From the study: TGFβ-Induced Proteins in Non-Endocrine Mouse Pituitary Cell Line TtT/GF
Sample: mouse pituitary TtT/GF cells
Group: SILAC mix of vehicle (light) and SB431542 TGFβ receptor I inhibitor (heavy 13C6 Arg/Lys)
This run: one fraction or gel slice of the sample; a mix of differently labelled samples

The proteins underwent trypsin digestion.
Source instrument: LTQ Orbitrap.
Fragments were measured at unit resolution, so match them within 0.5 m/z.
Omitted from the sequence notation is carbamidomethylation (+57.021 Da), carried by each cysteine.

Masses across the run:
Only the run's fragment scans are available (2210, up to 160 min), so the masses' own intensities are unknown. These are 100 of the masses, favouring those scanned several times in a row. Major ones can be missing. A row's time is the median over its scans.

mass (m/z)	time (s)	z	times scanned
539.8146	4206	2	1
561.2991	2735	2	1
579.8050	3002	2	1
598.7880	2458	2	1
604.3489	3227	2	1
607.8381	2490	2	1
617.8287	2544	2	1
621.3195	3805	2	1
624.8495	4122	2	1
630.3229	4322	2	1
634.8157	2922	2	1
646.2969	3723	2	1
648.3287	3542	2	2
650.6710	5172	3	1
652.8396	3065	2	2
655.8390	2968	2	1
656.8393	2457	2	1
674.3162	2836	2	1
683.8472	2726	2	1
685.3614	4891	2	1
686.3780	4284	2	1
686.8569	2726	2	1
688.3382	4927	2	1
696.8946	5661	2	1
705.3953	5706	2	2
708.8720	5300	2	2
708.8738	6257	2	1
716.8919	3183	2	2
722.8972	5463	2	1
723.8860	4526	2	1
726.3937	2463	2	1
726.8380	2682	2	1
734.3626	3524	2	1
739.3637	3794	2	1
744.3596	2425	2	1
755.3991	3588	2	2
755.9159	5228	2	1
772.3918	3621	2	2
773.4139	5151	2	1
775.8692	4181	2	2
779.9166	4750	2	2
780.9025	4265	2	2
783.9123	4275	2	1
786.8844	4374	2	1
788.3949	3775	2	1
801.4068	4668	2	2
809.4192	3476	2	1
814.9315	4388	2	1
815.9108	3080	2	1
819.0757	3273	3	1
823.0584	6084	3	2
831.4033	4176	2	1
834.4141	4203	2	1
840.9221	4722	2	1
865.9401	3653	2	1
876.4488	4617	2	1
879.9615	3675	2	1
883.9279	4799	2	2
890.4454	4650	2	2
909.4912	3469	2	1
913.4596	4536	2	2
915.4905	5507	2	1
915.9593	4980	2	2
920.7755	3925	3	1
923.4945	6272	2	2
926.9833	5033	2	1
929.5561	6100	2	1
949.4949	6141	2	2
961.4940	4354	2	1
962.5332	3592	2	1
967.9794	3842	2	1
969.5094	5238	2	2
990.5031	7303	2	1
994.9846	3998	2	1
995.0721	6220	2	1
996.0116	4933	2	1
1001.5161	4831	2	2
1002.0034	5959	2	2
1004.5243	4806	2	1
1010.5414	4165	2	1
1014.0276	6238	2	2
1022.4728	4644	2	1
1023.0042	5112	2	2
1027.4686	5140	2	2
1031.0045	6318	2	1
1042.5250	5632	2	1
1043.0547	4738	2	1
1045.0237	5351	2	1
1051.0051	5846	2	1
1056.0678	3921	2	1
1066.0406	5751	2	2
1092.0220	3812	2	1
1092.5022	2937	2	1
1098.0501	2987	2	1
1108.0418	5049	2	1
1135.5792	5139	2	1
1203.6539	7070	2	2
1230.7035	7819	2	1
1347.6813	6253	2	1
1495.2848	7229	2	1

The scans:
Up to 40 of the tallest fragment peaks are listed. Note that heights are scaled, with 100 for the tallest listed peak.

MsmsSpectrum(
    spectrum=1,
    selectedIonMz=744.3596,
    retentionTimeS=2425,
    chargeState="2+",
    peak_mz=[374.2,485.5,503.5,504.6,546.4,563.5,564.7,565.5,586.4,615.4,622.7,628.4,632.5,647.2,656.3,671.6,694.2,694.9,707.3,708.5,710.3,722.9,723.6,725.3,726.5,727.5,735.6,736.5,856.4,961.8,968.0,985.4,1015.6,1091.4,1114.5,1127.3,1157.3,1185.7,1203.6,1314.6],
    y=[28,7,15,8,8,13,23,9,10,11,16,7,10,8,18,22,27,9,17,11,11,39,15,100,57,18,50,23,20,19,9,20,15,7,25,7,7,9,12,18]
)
Peak identities: y3 +AQR at 374.2 | y4 +E at 503.5 | y10 at 1203.6 | b5 at 656.3 | b7 +AE at 856.4 | b8 +E at 985.4 | b9 +E at 1114.5 | y5-NH3 at 615.4 | y11-NH3 at 1314.6 | b6-NH3 at 710.3 | a5 at 628.4 | prec-H2O²⁺ at 735.6
Matches:
* RQLEEAEEEAQR	99%
From: Myosin-9 (Myh9, Q8VDD5)

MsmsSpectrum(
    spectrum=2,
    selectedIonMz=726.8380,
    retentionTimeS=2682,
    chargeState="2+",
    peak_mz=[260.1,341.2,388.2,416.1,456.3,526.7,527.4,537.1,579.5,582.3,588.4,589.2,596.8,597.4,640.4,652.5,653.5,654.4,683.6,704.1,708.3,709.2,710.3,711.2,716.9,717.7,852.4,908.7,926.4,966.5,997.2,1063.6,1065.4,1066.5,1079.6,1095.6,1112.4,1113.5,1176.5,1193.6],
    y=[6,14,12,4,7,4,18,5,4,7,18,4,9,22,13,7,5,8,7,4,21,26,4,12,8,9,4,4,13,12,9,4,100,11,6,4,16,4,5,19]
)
Peak identities: y2 +CR[Label:13C(6)] at 341.2 | y3 +D at 456.3 | y4 +A at 527.4 | y5 +L at 640.4 | y6 +A at 711.2 | y9 +PEQ at 1065.4 | y10 +Q at 1193.6 | b2 +MQ at 260.1 | b3 +Q at 388.2 | b8 at 926.4 | b10 +AD at 1112.4 | y10-NH3 at 1176.5 | y10-H2O²⁺ at 588.4 | y11-H2O²⁺ at 652.5 | b10-NH3 at 1095.6 | y10²⁺ or b5-NH3 at 597.4 | prec-H2O²⁺ at 717.7 | y9 M+1 at 1066.5 | b10 M+1 at 1113.5
Matches:
* MQQPEQALADCR[Label:13C(6)]	99%
From: E3 ubiquitin-protein ligase CHIP (Stub1, Q9WUD1)

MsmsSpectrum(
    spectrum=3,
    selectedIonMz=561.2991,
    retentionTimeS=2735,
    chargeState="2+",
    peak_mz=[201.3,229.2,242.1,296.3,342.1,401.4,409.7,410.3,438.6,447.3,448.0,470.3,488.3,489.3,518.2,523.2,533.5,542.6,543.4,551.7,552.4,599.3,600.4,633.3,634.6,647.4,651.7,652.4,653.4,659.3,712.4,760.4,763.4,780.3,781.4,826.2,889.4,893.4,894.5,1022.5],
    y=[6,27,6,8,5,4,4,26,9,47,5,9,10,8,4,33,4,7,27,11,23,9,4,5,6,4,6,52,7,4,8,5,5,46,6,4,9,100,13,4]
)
Peak identities: y2 +DR[Label:13C(6)] at 296.3 | y3 +N at 410.3 | y4 +L at 523.2 | y5 +E at 652.4 | y6 +Q at 780.3 | y7 +L at 893.4 | y7²⁺ at 447.3 | y8 +E at 1022.5 | b2 +VE at 229.2 | b3 +L at 342.1 | b4 +Q at 470.3 | b5 +E at 599.3 | b6 +L at 712.4 | y6-NH3 at 763.4 | a2 at 201.3 | prec-H2O²⁺ at 552.4 | b5 M+1 at 600.4 | y5 M+1 at 653.4 | y6 M+1 at 781.4 | y7 M+1 at 894.5
Matches:
* VELQELNDR[Label:13C(6)]	99%
From: Vimentin (Vim, P20152) (or a close relative)

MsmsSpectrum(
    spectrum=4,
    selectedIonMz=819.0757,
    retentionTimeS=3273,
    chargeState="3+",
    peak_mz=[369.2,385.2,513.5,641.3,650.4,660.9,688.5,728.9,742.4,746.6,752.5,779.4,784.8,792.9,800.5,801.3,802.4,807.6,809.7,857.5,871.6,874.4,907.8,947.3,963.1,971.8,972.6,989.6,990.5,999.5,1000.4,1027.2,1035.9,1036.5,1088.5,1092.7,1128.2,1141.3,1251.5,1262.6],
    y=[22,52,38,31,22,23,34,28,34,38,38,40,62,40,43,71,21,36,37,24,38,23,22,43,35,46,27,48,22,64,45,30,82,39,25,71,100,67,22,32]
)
Peak identities: y3 +PLR at 385.2 | y4 +Q at 513.5 | y5 +Q at 641.3 | y6 +T at 742.4 | y7 +E at 871.6 | y8 +Q at 999.5 | y18²⁺ at 1092.7 | y19²⁺ +A at 1128.2 | y19³⁺ at 752.5 | b14²⁺ at 792.9 | b15²⁺ +E at 857.5 | b16²⁺ +T at 907.8 | b18²⁺ +QQ at 1035.9 | b20²⁺ +PL at 1141.3 | b13²⁺ or y18³⁺ at 728.9 | y8 M+1 at 1000.4
Matches:
* SLAGQDQEEQKLEQETQQPLR	99%
From: Nestin (Nes, Q6P5H2)

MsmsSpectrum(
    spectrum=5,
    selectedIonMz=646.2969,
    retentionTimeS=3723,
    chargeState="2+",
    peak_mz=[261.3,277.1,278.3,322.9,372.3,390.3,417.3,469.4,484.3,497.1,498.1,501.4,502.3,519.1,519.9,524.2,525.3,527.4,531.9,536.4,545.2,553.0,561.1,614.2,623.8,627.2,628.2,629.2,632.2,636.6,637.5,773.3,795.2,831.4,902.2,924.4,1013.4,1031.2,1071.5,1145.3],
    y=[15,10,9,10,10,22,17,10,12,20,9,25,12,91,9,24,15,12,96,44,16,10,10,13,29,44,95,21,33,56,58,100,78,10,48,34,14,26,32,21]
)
Peak identities: y3 +ENK at 390.3 | y4 +E at 519.1 | y5 +I at 632.2 | y6 +Y at 795.2 | y7 +E at 924.4 | y8 +F at 1071.5 | y8²⁺ at 536.4 | b4 at 497.1 | b6 +YI at 773.3 | b7 +E at 902.2 | b8 +E at 1031.2 | b9 +N at 1145.3 | y5-H2O at 614.2 | b8-H2O at 1013.4 | prec-H2O²⁺ at 637.5
Matches:
* GYFEYIEENK	99%
From: Heterogeneous nuclear ribonucleoprotein U (Hnrnpu, Q8VEK3)

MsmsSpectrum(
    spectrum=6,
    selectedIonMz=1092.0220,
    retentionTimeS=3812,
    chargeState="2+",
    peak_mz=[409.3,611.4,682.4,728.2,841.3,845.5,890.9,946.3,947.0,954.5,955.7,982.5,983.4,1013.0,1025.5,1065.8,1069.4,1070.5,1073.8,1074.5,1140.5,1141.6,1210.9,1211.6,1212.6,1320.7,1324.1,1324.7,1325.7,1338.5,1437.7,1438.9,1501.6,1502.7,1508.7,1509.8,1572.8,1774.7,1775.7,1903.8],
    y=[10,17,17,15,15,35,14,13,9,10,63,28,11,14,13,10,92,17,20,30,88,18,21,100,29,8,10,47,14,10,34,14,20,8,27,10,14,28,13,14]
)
Peak identities: y3 +EVR[Label:13C(6)] at 409.3 | y5 +SD at 611.4 | y6 +A at 682.4 | y7 +Y at 845.5 | y8 +H at 982.5 | y9 +S at 1069.4 | y10 +A at 1140.5 | y11 +A at 1211.6 | y12 +L at 1324.7 | y13 +L at 1437.7 | y14 +A at 1508.7 | y17²⁺ +SGQ at 890.9 | y18²⁺ +E at 955.7 | y19²⁺ +D at 1013.0 | b14 at 1338.5 | b15 +Y at 1501.6 | b16 +A at 1572.8 | b18 +SD at 1774.7 | b19 +E at 1903.8 | b8-H2O at 728.2 | b9-H2O at 841.3 | b10-H2O at 954.5 | b11-H2O at 1025.5 | b14-H2O at 1320.7 | y8 M+1 at 983.4 | y9 M+1 at 1070.5 | y10 M+1 at 1141.6 | y11 M+1 at 1212.6 | y12 M+1 at 1325.7 | b15 M+1 at 1502.7 | y14 M+1 at 1509.8 | b18 M+1 at 1775.7
Matches:
* SADESGQALLAASHYASDEVR[Label:13C(6)]	99%
From: Spectrin alpha chain, non-erythrocytic 1 (Sptan1, P16546)

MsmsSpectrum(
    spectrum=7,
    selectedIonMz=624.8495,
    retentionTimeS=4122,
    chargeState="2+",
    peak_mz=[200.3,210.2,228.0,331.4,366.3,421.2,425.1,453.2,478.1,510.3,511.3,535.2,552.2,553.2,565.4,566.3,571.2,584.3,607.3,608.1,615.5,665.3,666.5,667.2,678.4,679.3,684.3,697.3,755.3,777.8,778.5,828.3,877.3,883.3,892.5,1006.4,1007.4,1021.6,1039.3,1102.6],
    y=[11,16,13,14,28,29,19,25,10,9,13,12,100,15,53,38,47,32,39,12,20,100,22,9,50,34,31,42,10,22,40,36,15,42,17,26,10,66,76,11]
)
Peak identities: y2 +GK[Label:13C(6)] at 210.2 | y4 +GV at 366.3 | y6 +AQ at 565.4 | y7 +I at 678.4 | y9 +DV at 892.5 | y10 +E at 1021.6 | y10²⁺ at 511.3 | b2 +NI at 228.0 | b5 +EDV at 571.2 | b6 +I at 684.3 | b7 +A at 755.3 | b8 +Q at 883.3 | b6-NH3 at 667.2 | a2 at 200.3
Matches:
* NIEDVIAQGVGK[Label:13C(6)]	99%
From: Large ribosomal subunit protein P2 (Rplp2, P99027)

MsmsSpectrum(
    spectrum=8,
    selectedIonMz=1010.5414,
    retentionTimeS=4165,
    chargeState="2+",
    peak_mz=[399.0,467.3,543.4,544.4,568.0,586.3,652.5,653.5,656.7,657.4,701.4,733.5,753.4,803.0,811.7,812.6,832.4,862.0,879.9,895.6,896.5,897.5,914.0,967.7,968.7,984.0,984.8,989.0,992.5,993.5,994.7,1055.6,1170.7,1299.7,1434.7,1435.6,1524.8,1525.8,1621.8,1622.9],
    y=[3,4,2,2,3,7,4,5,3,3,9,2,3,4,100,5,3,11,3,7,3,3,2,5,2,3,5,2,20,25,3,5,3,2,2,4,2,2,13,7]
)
Peak identities: y5 at 586.3 | y6 +D at 701.4 | y10 at 1055.6 | y11 +D at 1170.7 | y12 +E at 1299.7 | y14 +PQ at 1524.8 | y15 +P at 1621.8 | y15²⁺ at 811.7 | y16²⁺ +T at 862.0 | b14 at 1434.7 | b8-H2O at 832.4 | y14 M+1 at 1525.8 | y15 M+1 at 1622.9
Matches:
* ILATPPQEDAPSVDIANIR	99%
From: Transketolase (Tkt, P40142)

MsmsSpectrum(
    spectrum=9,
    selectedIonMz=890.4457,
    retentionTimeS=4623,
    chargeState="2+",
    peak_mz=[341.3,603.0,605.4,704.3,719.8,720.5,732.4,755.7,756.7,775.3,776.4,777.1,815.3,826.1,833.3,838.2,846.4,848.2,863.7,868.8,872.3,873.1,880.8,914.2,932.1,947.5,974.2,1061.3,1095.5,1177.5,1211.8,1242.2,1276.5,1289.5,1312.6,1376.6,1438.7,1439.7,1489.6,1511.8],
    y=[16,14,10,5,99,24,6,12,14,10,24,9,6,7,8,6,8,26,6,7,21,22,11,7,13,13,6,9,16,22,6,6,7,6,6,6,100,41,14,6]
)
Peak identities: y7 at 605.4 | y9 +EN at 848.2 | y10 +V at 947.5 | y12 +TE at 1177.5 | y13 +V at 1276.5 | b6 at 603.0 | b7 +T at 704.3 | b8 +E at 833.3 | b10 +VE at 1061.3 | b13 +NGG at 1289.5 | b14 +S at 1376.6 | b15 +L at 1489.6 | b8-H2O at 815.3 | b9-H2O at 914.2
Matches:
* GADFLVTEVENGGSLGSK	99%
From: Pyruvate kinase PKM (Pkm, P52480)

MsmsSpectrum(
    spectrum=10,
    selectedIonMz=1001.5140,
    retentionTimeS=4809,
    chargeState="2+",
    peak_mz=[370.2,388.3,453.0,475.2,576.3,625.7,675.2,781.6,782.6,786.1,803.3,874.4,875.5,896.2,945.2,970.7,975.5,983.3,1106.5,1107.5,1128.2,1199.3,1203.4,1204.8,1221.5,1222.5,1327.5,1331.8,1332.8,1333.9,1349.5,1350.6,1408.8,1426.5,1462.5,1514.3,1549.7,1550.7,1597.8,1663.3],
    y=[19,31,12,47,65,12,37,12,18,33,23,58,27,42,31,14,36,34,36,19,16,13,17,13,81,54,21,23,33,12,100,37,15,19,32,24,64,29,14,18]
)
Peak identities: y4 at 388.3 | y5 +S at 475.2 | y6 +T at 576.3 | y8 +QV at 803.3 | y9 +A at 874.4 | y10 +T at 975.5 | y11 +M at 1106.5 | y12 +D at 1221.5 | y13 +Q at 1349.5 | y14 +I at 1462.5 | y15 +S at 1549.7 | y18²⁺ +PEI at 945.2 | b4 at 453.0 | b12 at 1327.5 | y4-H2O at 370.2 | y12-H2O at 1203.4 | b15-NH3 at 1597.8 | y7 or y13²⁺ at 675.2 | y17²⁺ or b8 at 896.2 | y9 M+1 at 875.5 | y11 M+1 at 1107.5 | y12 M+1 at 1222.5 | y13 M+1 at 1350.6 | y15 M+1 at 1550.7
Matches:
* IPEISIQDMTAQVTSPSGK	99%
From: Filamin-A (Flna, Q8BTM8)

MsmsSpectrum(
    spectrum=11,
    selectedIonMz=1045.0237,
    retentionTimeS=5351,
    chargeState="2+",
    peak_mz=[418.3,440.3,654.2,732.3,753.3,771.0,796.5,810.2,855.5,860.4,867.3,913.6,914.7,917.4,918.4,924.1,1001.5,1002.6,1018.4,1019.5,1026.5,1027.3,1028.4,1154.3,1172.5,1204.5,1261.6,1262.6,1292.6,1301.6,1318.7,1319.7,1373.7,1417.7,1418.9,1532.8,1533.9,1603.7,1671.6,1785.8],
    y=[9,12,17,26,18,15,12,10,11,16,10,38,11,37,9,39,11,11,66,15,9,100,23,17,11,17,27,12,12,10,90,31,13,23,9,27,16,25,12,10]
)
Peak identities: y4 at 418.3 | y8 at 732.3 | y9 +Q at 860.4 | y10 +G at 917.4 | y11 +T at 1018.4 | y12 +W at 1204.5 | y13 +G at 1261.6 | y14 +G at 1318.7 | y15 +V at 1417.7 | y16 +D at 1532.8 | y17 +A at 1603.7 | y19²⁺ +GW at 924.1 | b11 at 1172.5 | b17 at 1671.6 | y11-NH3 at 1001.5 | y14-NH3 at 1301.6 | b6-H2O at 654.2 | b7-H2O at 753.3 | b8-H2O at 810.2 | b9-H2O at 867.3 | y10 M+1 at 918.4 | y11 M+1 at 1019.5 | y13 M+1 at 1262.6 | y14 M+1 at 1319.7 | y15 M+1 at 1418.9 | y16 M+1 at 1533.9
Matches:
* EIGWADVGGWTGQGGSILGTK	99%
From: ATP-dependent 6-phosphofructokinase, platelet type (Pfkp, Q9WUA3)

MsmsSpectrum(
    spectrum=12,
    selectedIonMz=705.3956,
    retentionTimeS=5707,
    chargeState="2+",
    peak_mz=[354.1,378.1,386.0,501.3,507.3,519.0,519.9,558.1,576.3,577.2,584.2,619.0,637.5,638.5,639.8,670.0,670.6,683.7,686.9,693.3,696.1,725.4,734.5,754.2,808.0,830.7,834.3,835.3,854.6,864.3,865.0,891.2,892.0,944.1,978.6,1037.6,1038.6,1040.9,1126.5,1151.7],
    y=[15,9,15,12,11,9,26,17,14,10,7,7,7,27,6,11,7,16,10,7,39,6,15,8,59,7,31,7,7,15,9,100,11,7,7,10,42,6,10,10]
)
Peak identities: y4 at 507.3 | y5 +M at 638.5 | y7 +PV at 834.3 | y8 +G at 891.2 | y9 +F at 1038.6 | y9²⁺ at 519.9 | y10 +I at 1151.7 | b5 at 576.3 | b3-H2O at 354.1 | b4-H2O at 501.3 | b5-H2O at 558.1 | b7-H2O at 754.2 | b10-H2O at 1126.5 | prec-H2O²⁺ at 696.1 | y7 M+1 at 835.3
Matches:
* EEIFGPVMQILK[Label:13C(6)]	99%
From: Aldehyde dehydrogenase, mitochondrial (Aldh2, P47738)

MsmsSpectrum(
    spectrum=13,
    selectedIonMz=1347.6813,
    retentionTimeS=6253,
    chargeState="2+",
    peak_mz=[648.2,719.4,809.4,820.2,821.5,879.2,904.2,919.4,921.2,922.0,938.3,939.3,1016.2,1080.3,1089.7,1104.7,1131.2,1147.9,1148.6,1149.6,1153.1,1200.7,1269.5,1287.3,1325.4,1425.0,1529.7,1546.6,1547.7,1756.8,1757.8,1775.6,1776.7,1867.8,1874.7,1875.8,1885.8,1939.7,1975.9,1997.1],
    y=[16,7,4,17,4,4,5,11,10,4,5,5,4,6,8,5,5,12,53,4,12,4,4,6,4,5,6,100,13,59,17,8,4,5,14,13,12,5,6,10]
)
Peak identities: y5 at 648.2 | y6 +A at 719.4 | y7 +T at 820.2 | y8 +V at 919.4 | y13 at 1546.6 | y15 +PI at 1756.8 | y16 +E at 1885.8 | y19²⁺ +QYQ at 1153.1 | b6 at 809.4 | b7 +E at 938.3 | b9 +PI at 1148.6 | b14 at 1775.6 | b15 +V at 1874.7 | b16 +T at 1975.9 | y13-NH3 at 1529.7 | y14-H2O²⁺ at 821.5 | y16-H2O at 1867.8 | y20-H2O²⁺ at 1200.7 | b7-NH3 at 921.2 | b7-NH3 M+1 at 922.0 | b9 M+1 at 1149.6 | y13 M+1 at 1547.7 | b14 M+1 at 1776.7 | b15 M+1 at 1875.8
Matches:
* YLLQYQEPIPCEQLVTALCDIK	90%
From: Proteasome subunit alpha type-4 (Psma4, Q9R1P0)

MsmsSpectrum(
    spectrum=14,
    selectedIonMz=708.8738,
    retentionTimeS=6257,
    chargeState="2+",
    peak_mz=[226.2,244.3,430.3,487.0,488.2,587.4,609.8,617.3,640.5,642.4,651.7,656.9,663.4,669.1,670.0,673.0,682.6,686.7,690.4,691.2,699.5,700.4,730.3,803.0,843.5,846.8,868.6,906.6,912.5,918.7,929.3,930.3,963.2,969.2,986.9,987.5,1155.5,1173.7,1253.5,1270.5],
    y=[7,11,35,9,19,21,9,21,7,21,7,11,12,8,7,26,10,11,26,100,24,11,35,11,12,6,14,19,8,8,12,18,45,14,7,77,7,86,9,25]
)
Peak identities: y4 at 488.2 | y5 +E at 617.3 | y6 +L at 730.3 | y7 +L at 843.5 | y8 +S at 930.3 | y9 +G at 987.5 | y10 +W at 1173.7 | y10²⁺ at 587.4 | y11²⁺ +E at 651.7 | b3 +NEW at 430.3 | b4 +G at 487.0 | b8 at 929.3 | b11 +ELV at 1270.5 | y10-H2O at 1155.5 | b2-H2O at 226.2 | b6-H2O at 669.1 | b11-NH3 at 1253.5
Matches:
* NEWGSLLEELVK	99%
From: ATP-dependent 6-phosphofructokinase, liver type (Pfkl, P12382)

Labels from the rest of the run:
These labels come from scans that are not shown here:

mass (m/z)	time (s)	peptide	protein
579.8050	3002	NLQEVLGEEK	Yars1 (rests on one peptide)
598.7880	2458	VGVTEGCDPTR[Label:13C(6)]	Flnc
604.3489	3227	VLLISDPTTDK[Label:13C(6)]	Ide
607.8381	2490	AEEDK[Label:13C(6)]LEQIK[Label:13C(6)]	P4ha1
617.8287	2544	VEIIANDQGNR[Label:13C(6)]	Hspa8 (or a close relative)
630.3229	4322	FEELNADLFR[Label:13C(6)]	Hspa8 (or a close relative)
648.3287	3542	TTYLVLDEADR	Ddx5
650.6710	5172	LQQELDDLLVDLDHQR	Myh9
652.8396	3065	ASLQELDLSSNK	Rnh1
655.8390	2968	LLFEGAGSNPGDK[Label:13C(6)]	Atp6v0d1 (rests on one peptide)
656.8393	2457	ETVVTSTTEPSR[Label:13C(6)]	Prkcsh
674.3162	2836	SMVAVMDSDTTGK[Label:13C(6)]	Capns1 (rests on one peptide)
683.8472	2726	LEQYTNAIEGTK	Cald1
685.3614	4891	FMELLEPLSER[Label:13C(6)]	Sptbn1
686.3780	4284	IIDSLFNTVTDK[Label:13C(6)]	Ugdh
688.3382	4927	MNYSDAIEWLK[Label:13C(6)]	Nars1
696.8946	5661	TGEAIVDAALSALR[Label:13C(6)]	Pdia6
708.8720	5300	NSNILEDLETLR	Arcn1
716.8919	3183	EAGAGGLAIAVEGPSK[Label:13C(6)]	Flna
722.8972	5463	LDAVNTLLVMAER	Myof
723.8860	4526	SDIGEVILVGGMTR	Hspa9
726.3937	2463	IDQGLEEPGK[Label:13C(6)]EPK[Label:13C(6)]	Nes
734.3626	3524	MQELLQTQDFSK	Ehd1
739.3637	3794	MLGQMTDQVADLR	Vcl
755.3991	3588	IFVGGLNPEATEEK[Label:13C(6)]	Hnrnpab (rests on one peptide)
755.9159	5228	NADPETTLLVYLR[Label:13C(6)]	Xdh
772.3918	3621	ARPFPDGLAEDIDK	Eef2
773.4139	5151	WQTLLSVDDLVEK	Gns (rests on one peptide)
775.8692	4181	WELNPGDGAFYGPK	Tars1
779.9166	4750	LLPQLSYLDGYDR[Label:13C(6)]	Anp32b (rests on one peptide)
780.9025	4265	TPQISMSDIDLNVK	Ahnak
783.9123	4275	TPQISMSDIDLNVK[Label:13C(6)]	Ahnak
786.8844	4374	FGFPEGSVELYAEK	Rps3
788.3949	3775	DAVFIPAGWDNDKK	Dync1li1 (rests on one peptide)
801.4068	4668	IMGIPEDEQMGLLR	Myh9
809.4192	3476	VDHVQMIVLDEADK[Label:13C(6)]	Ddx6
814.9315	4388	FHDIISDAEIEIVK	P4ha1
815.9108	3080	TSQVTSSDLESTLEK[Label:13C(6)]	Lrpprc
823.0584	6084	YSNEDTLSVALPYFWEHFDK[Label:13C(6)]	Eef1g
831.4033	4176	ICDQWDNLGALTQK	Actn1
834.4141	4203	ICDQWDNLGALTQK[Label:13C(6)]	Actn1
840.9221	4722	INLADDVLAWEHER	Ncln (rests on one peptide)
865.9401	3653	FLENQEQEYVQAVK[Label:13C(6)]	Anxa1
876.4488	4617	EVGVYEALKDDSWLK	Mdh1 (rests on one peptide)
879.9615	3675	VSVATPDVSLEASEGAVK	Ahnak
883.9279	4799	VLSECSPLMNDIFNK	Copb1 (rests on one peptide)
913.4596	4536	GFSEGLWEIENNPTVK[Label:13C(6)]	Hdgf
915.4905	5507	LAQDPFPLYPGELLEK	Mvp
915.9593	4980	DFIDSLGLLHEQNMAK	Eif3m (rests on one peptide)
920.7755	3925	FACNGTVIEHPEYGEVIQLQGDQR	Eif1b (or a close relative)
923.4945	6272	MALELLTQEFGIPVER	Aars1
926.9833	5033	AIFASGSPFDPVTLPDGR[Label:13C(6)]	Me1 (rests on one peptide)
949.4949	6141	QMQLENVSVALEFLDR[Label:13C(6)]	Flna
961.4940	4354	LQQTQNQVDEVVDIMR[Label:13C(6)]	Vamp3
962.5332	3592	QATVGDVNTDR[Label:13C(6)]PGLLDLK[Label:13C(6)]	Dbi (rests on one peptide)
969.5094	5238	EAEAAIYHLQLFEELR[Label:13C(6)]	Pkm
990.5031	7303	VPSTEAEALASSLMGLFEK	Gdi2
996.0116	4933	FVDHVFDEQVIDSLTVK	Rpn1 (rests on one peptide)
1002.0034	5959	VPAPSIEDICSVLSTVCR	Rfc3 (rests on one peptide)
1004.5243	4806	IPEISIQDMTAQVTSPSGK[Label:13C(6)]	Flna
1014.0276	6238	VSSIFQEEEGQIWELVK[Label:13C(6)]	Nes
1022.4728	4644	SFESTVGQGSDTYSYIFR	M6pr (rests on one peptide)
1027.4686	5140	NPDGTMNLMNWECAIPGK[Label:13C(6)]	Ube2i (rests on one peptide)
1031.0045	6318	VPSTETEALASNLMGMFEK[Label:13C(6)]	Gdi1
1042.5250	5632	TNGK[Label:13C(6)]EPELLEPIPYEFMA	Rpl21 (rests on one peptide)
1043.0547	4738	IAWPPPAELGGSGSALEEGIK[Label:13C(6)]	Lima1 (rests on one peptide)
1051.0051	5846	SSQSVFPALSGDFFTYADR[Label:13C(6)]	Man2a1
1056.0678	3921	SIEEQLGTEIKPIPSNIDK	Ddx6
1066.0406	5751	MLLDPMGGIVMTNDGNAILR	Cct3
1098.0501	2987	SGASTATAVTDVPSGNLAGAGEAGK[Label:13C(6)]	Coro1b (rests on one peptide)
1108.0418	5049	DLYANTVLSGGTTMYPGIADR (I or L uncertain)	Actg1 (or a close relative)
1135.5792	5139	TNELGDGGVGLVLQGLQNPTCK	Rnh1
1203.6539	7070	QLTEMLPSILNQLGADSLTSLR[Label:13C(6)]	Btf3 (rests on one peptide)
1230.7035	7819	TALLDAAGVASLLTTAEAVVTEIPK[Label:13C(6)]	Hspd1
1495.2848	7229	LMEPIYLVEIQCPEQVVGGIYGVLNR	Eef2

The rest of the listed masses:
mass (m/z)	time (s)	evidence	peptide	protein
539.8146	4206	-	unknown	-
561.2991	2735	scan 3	VELQELNDR[Label:13C(6)]	Vim (or a close relative)
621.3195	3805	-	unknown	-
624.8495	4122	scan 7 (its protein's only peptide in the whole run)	NIEDVIAQGVGK[Label:13C(6)]	Rplp2 (rests on one peptide)
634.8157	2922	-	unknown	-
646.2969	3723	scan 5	GYFEYIEENK	Hnrnpu
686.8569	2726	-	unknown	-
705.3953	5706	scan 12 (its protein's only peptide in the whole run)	EEIFGPVMQILK[Label:13C(6)]	Aldh2 (rests on one peptide)
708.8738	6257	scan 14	NEWGSLLEELVK	Pfkl
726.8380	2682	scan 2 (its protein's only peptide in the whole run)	MQQPEQALADCR[Label:13C(6)]	Stub1 (rests on one peptide)
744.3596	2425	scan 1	RQLEEAEEEAQR	Myh9
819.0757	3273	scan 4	SLAGQDQEEQKLEQETQQPLR	Nes
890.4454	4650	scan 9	GADFLVTEVENGGSLGSK	Pkm
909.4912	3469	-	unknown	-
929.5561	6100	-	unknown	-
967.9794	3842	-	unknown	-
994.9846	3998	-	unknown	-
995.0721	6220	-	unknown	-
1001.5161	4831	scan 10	IPEISIQDMTAQVTSPSGK	Flna
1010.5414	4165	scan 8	ILATPPQEDAPSVDIANIR	Tkt
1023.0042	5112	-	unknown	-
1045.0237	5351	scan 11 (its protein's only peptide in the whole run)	EIGWADVGGWTGQGGSILGTK	Pfkp (rests on one peptide)
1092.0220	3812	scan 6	SADESGQALLAASHYASDEVR[Label:13C(6)]	Sptan1
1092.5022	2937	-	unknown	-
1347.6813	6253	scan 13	YLLQYQEPIPCEQLVTALCDIK	Psma4

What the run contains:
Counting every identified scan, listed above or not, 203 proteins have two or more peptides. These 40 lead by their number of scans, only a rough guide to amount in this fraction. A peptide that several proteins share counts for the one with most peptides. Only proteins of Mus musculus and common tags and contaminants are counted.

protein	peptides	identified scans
Actin, cytoplasmic 2 (Actg1, P63260) (or a close relative)	5	114
Vimentin (Vim, P20152)	8	97
Trypsin (P00761, Sus scrofa), a common contaminant	2	63
Myosin-9 (Myh9, Q8VDD5)	23	39
Alpha-enolase (Eno1, P17182)	3	39
Plectin (Plec, Q9QXS1)	22	37
Pyruvate kinase PKM (Pkm, P52480)	9	31
Annexin A2 (Anxa2, P07356)	2	28
AHNAK nucleoprotein (Ahnak, E9Q616)	14	25
Filamin-A (Flna, Q8BTM8)	13	24
Nestin (Nes, Q6P5H2)	13	20
Elongation factor 2 (Eef2, P58252)	9	18
Ras GTPase-activating-like protein IQGAP1 (Iqgap1, Q9JKF1)	10	15
Alpha-actinin-4 (Actn4, P57780)	9	15
Transitional endoplasmic reticulum ATPase (Vcp, Q01853)	7	15
60 kDa heat shock protein, mitochondrial (Hspd1, P63038)	6	14
Ribonuclease inhibitor (Rnh1, Q91VI7)	8	13
Prelamin-A/C (Lmna, P48678)	7	13
Heat shock cognate 71 kDa protein (Hspa8, P63017)	6	12
Fibronectin (Fn1, P11276)	7	11
Serpin H1 (Serpinh1, P19324)	4	11
Heterogeneous nuclear ribonucleoprotein H (Hnrnph1, O35737)	3	11
Annexin A5 (Anxa5, P48036)	3	11
Importin-5 (Ipo5, Q8BKC5)	6	10
Heat shock protein HSP 90-beta (Hsp90ab1, P11499)	6	9
Spectrin beta chain, non-erythrocytic 1 (Sptbn1, Q62261)	5	8
Plastin-3 (Pls3, Q99K51)	5	8
D-3-phosphoglycerate dehydrogenase (Phgdh, Q61753)	5	8
T-complex protein 1 subunit gamma (Cct3, P80318)	4	8
Fructose-bisphosphate aldolase A (Aldoa, P05064)	4	8
Moesin (Msn, P26041)	4	8
Tropomyosin alpha-1 chain (Tpm1, P58771)	4	8
ATP synthase F(1) complex subunit alpha, mitochondrial (Atp5f1a, Q03265)	4	8
Tubulin beta-4B chain (Tubb4b, P68372) (or a close relative)	3	8
Mitochondrial 10-formyltetrahydrofolate dehydrogenase (Aldh1l2, Q8K009)	6	7
Aconitate hydratase, mitochondrial (Aco2, Q99KI0)	6	7
Vinculin (Vcl, Q64727)	5	7
Cullin-associated NEDD8-dissociated protein 1 (Cand1, Q6ZQ38)	5	7
Spectrin alpha chain, non-erythrocytic 1 (Sptan1, P16546)	5	7
Prolyl 4-hydroxylase subunit alpha-1 (P4ha1, Q60715)	4	7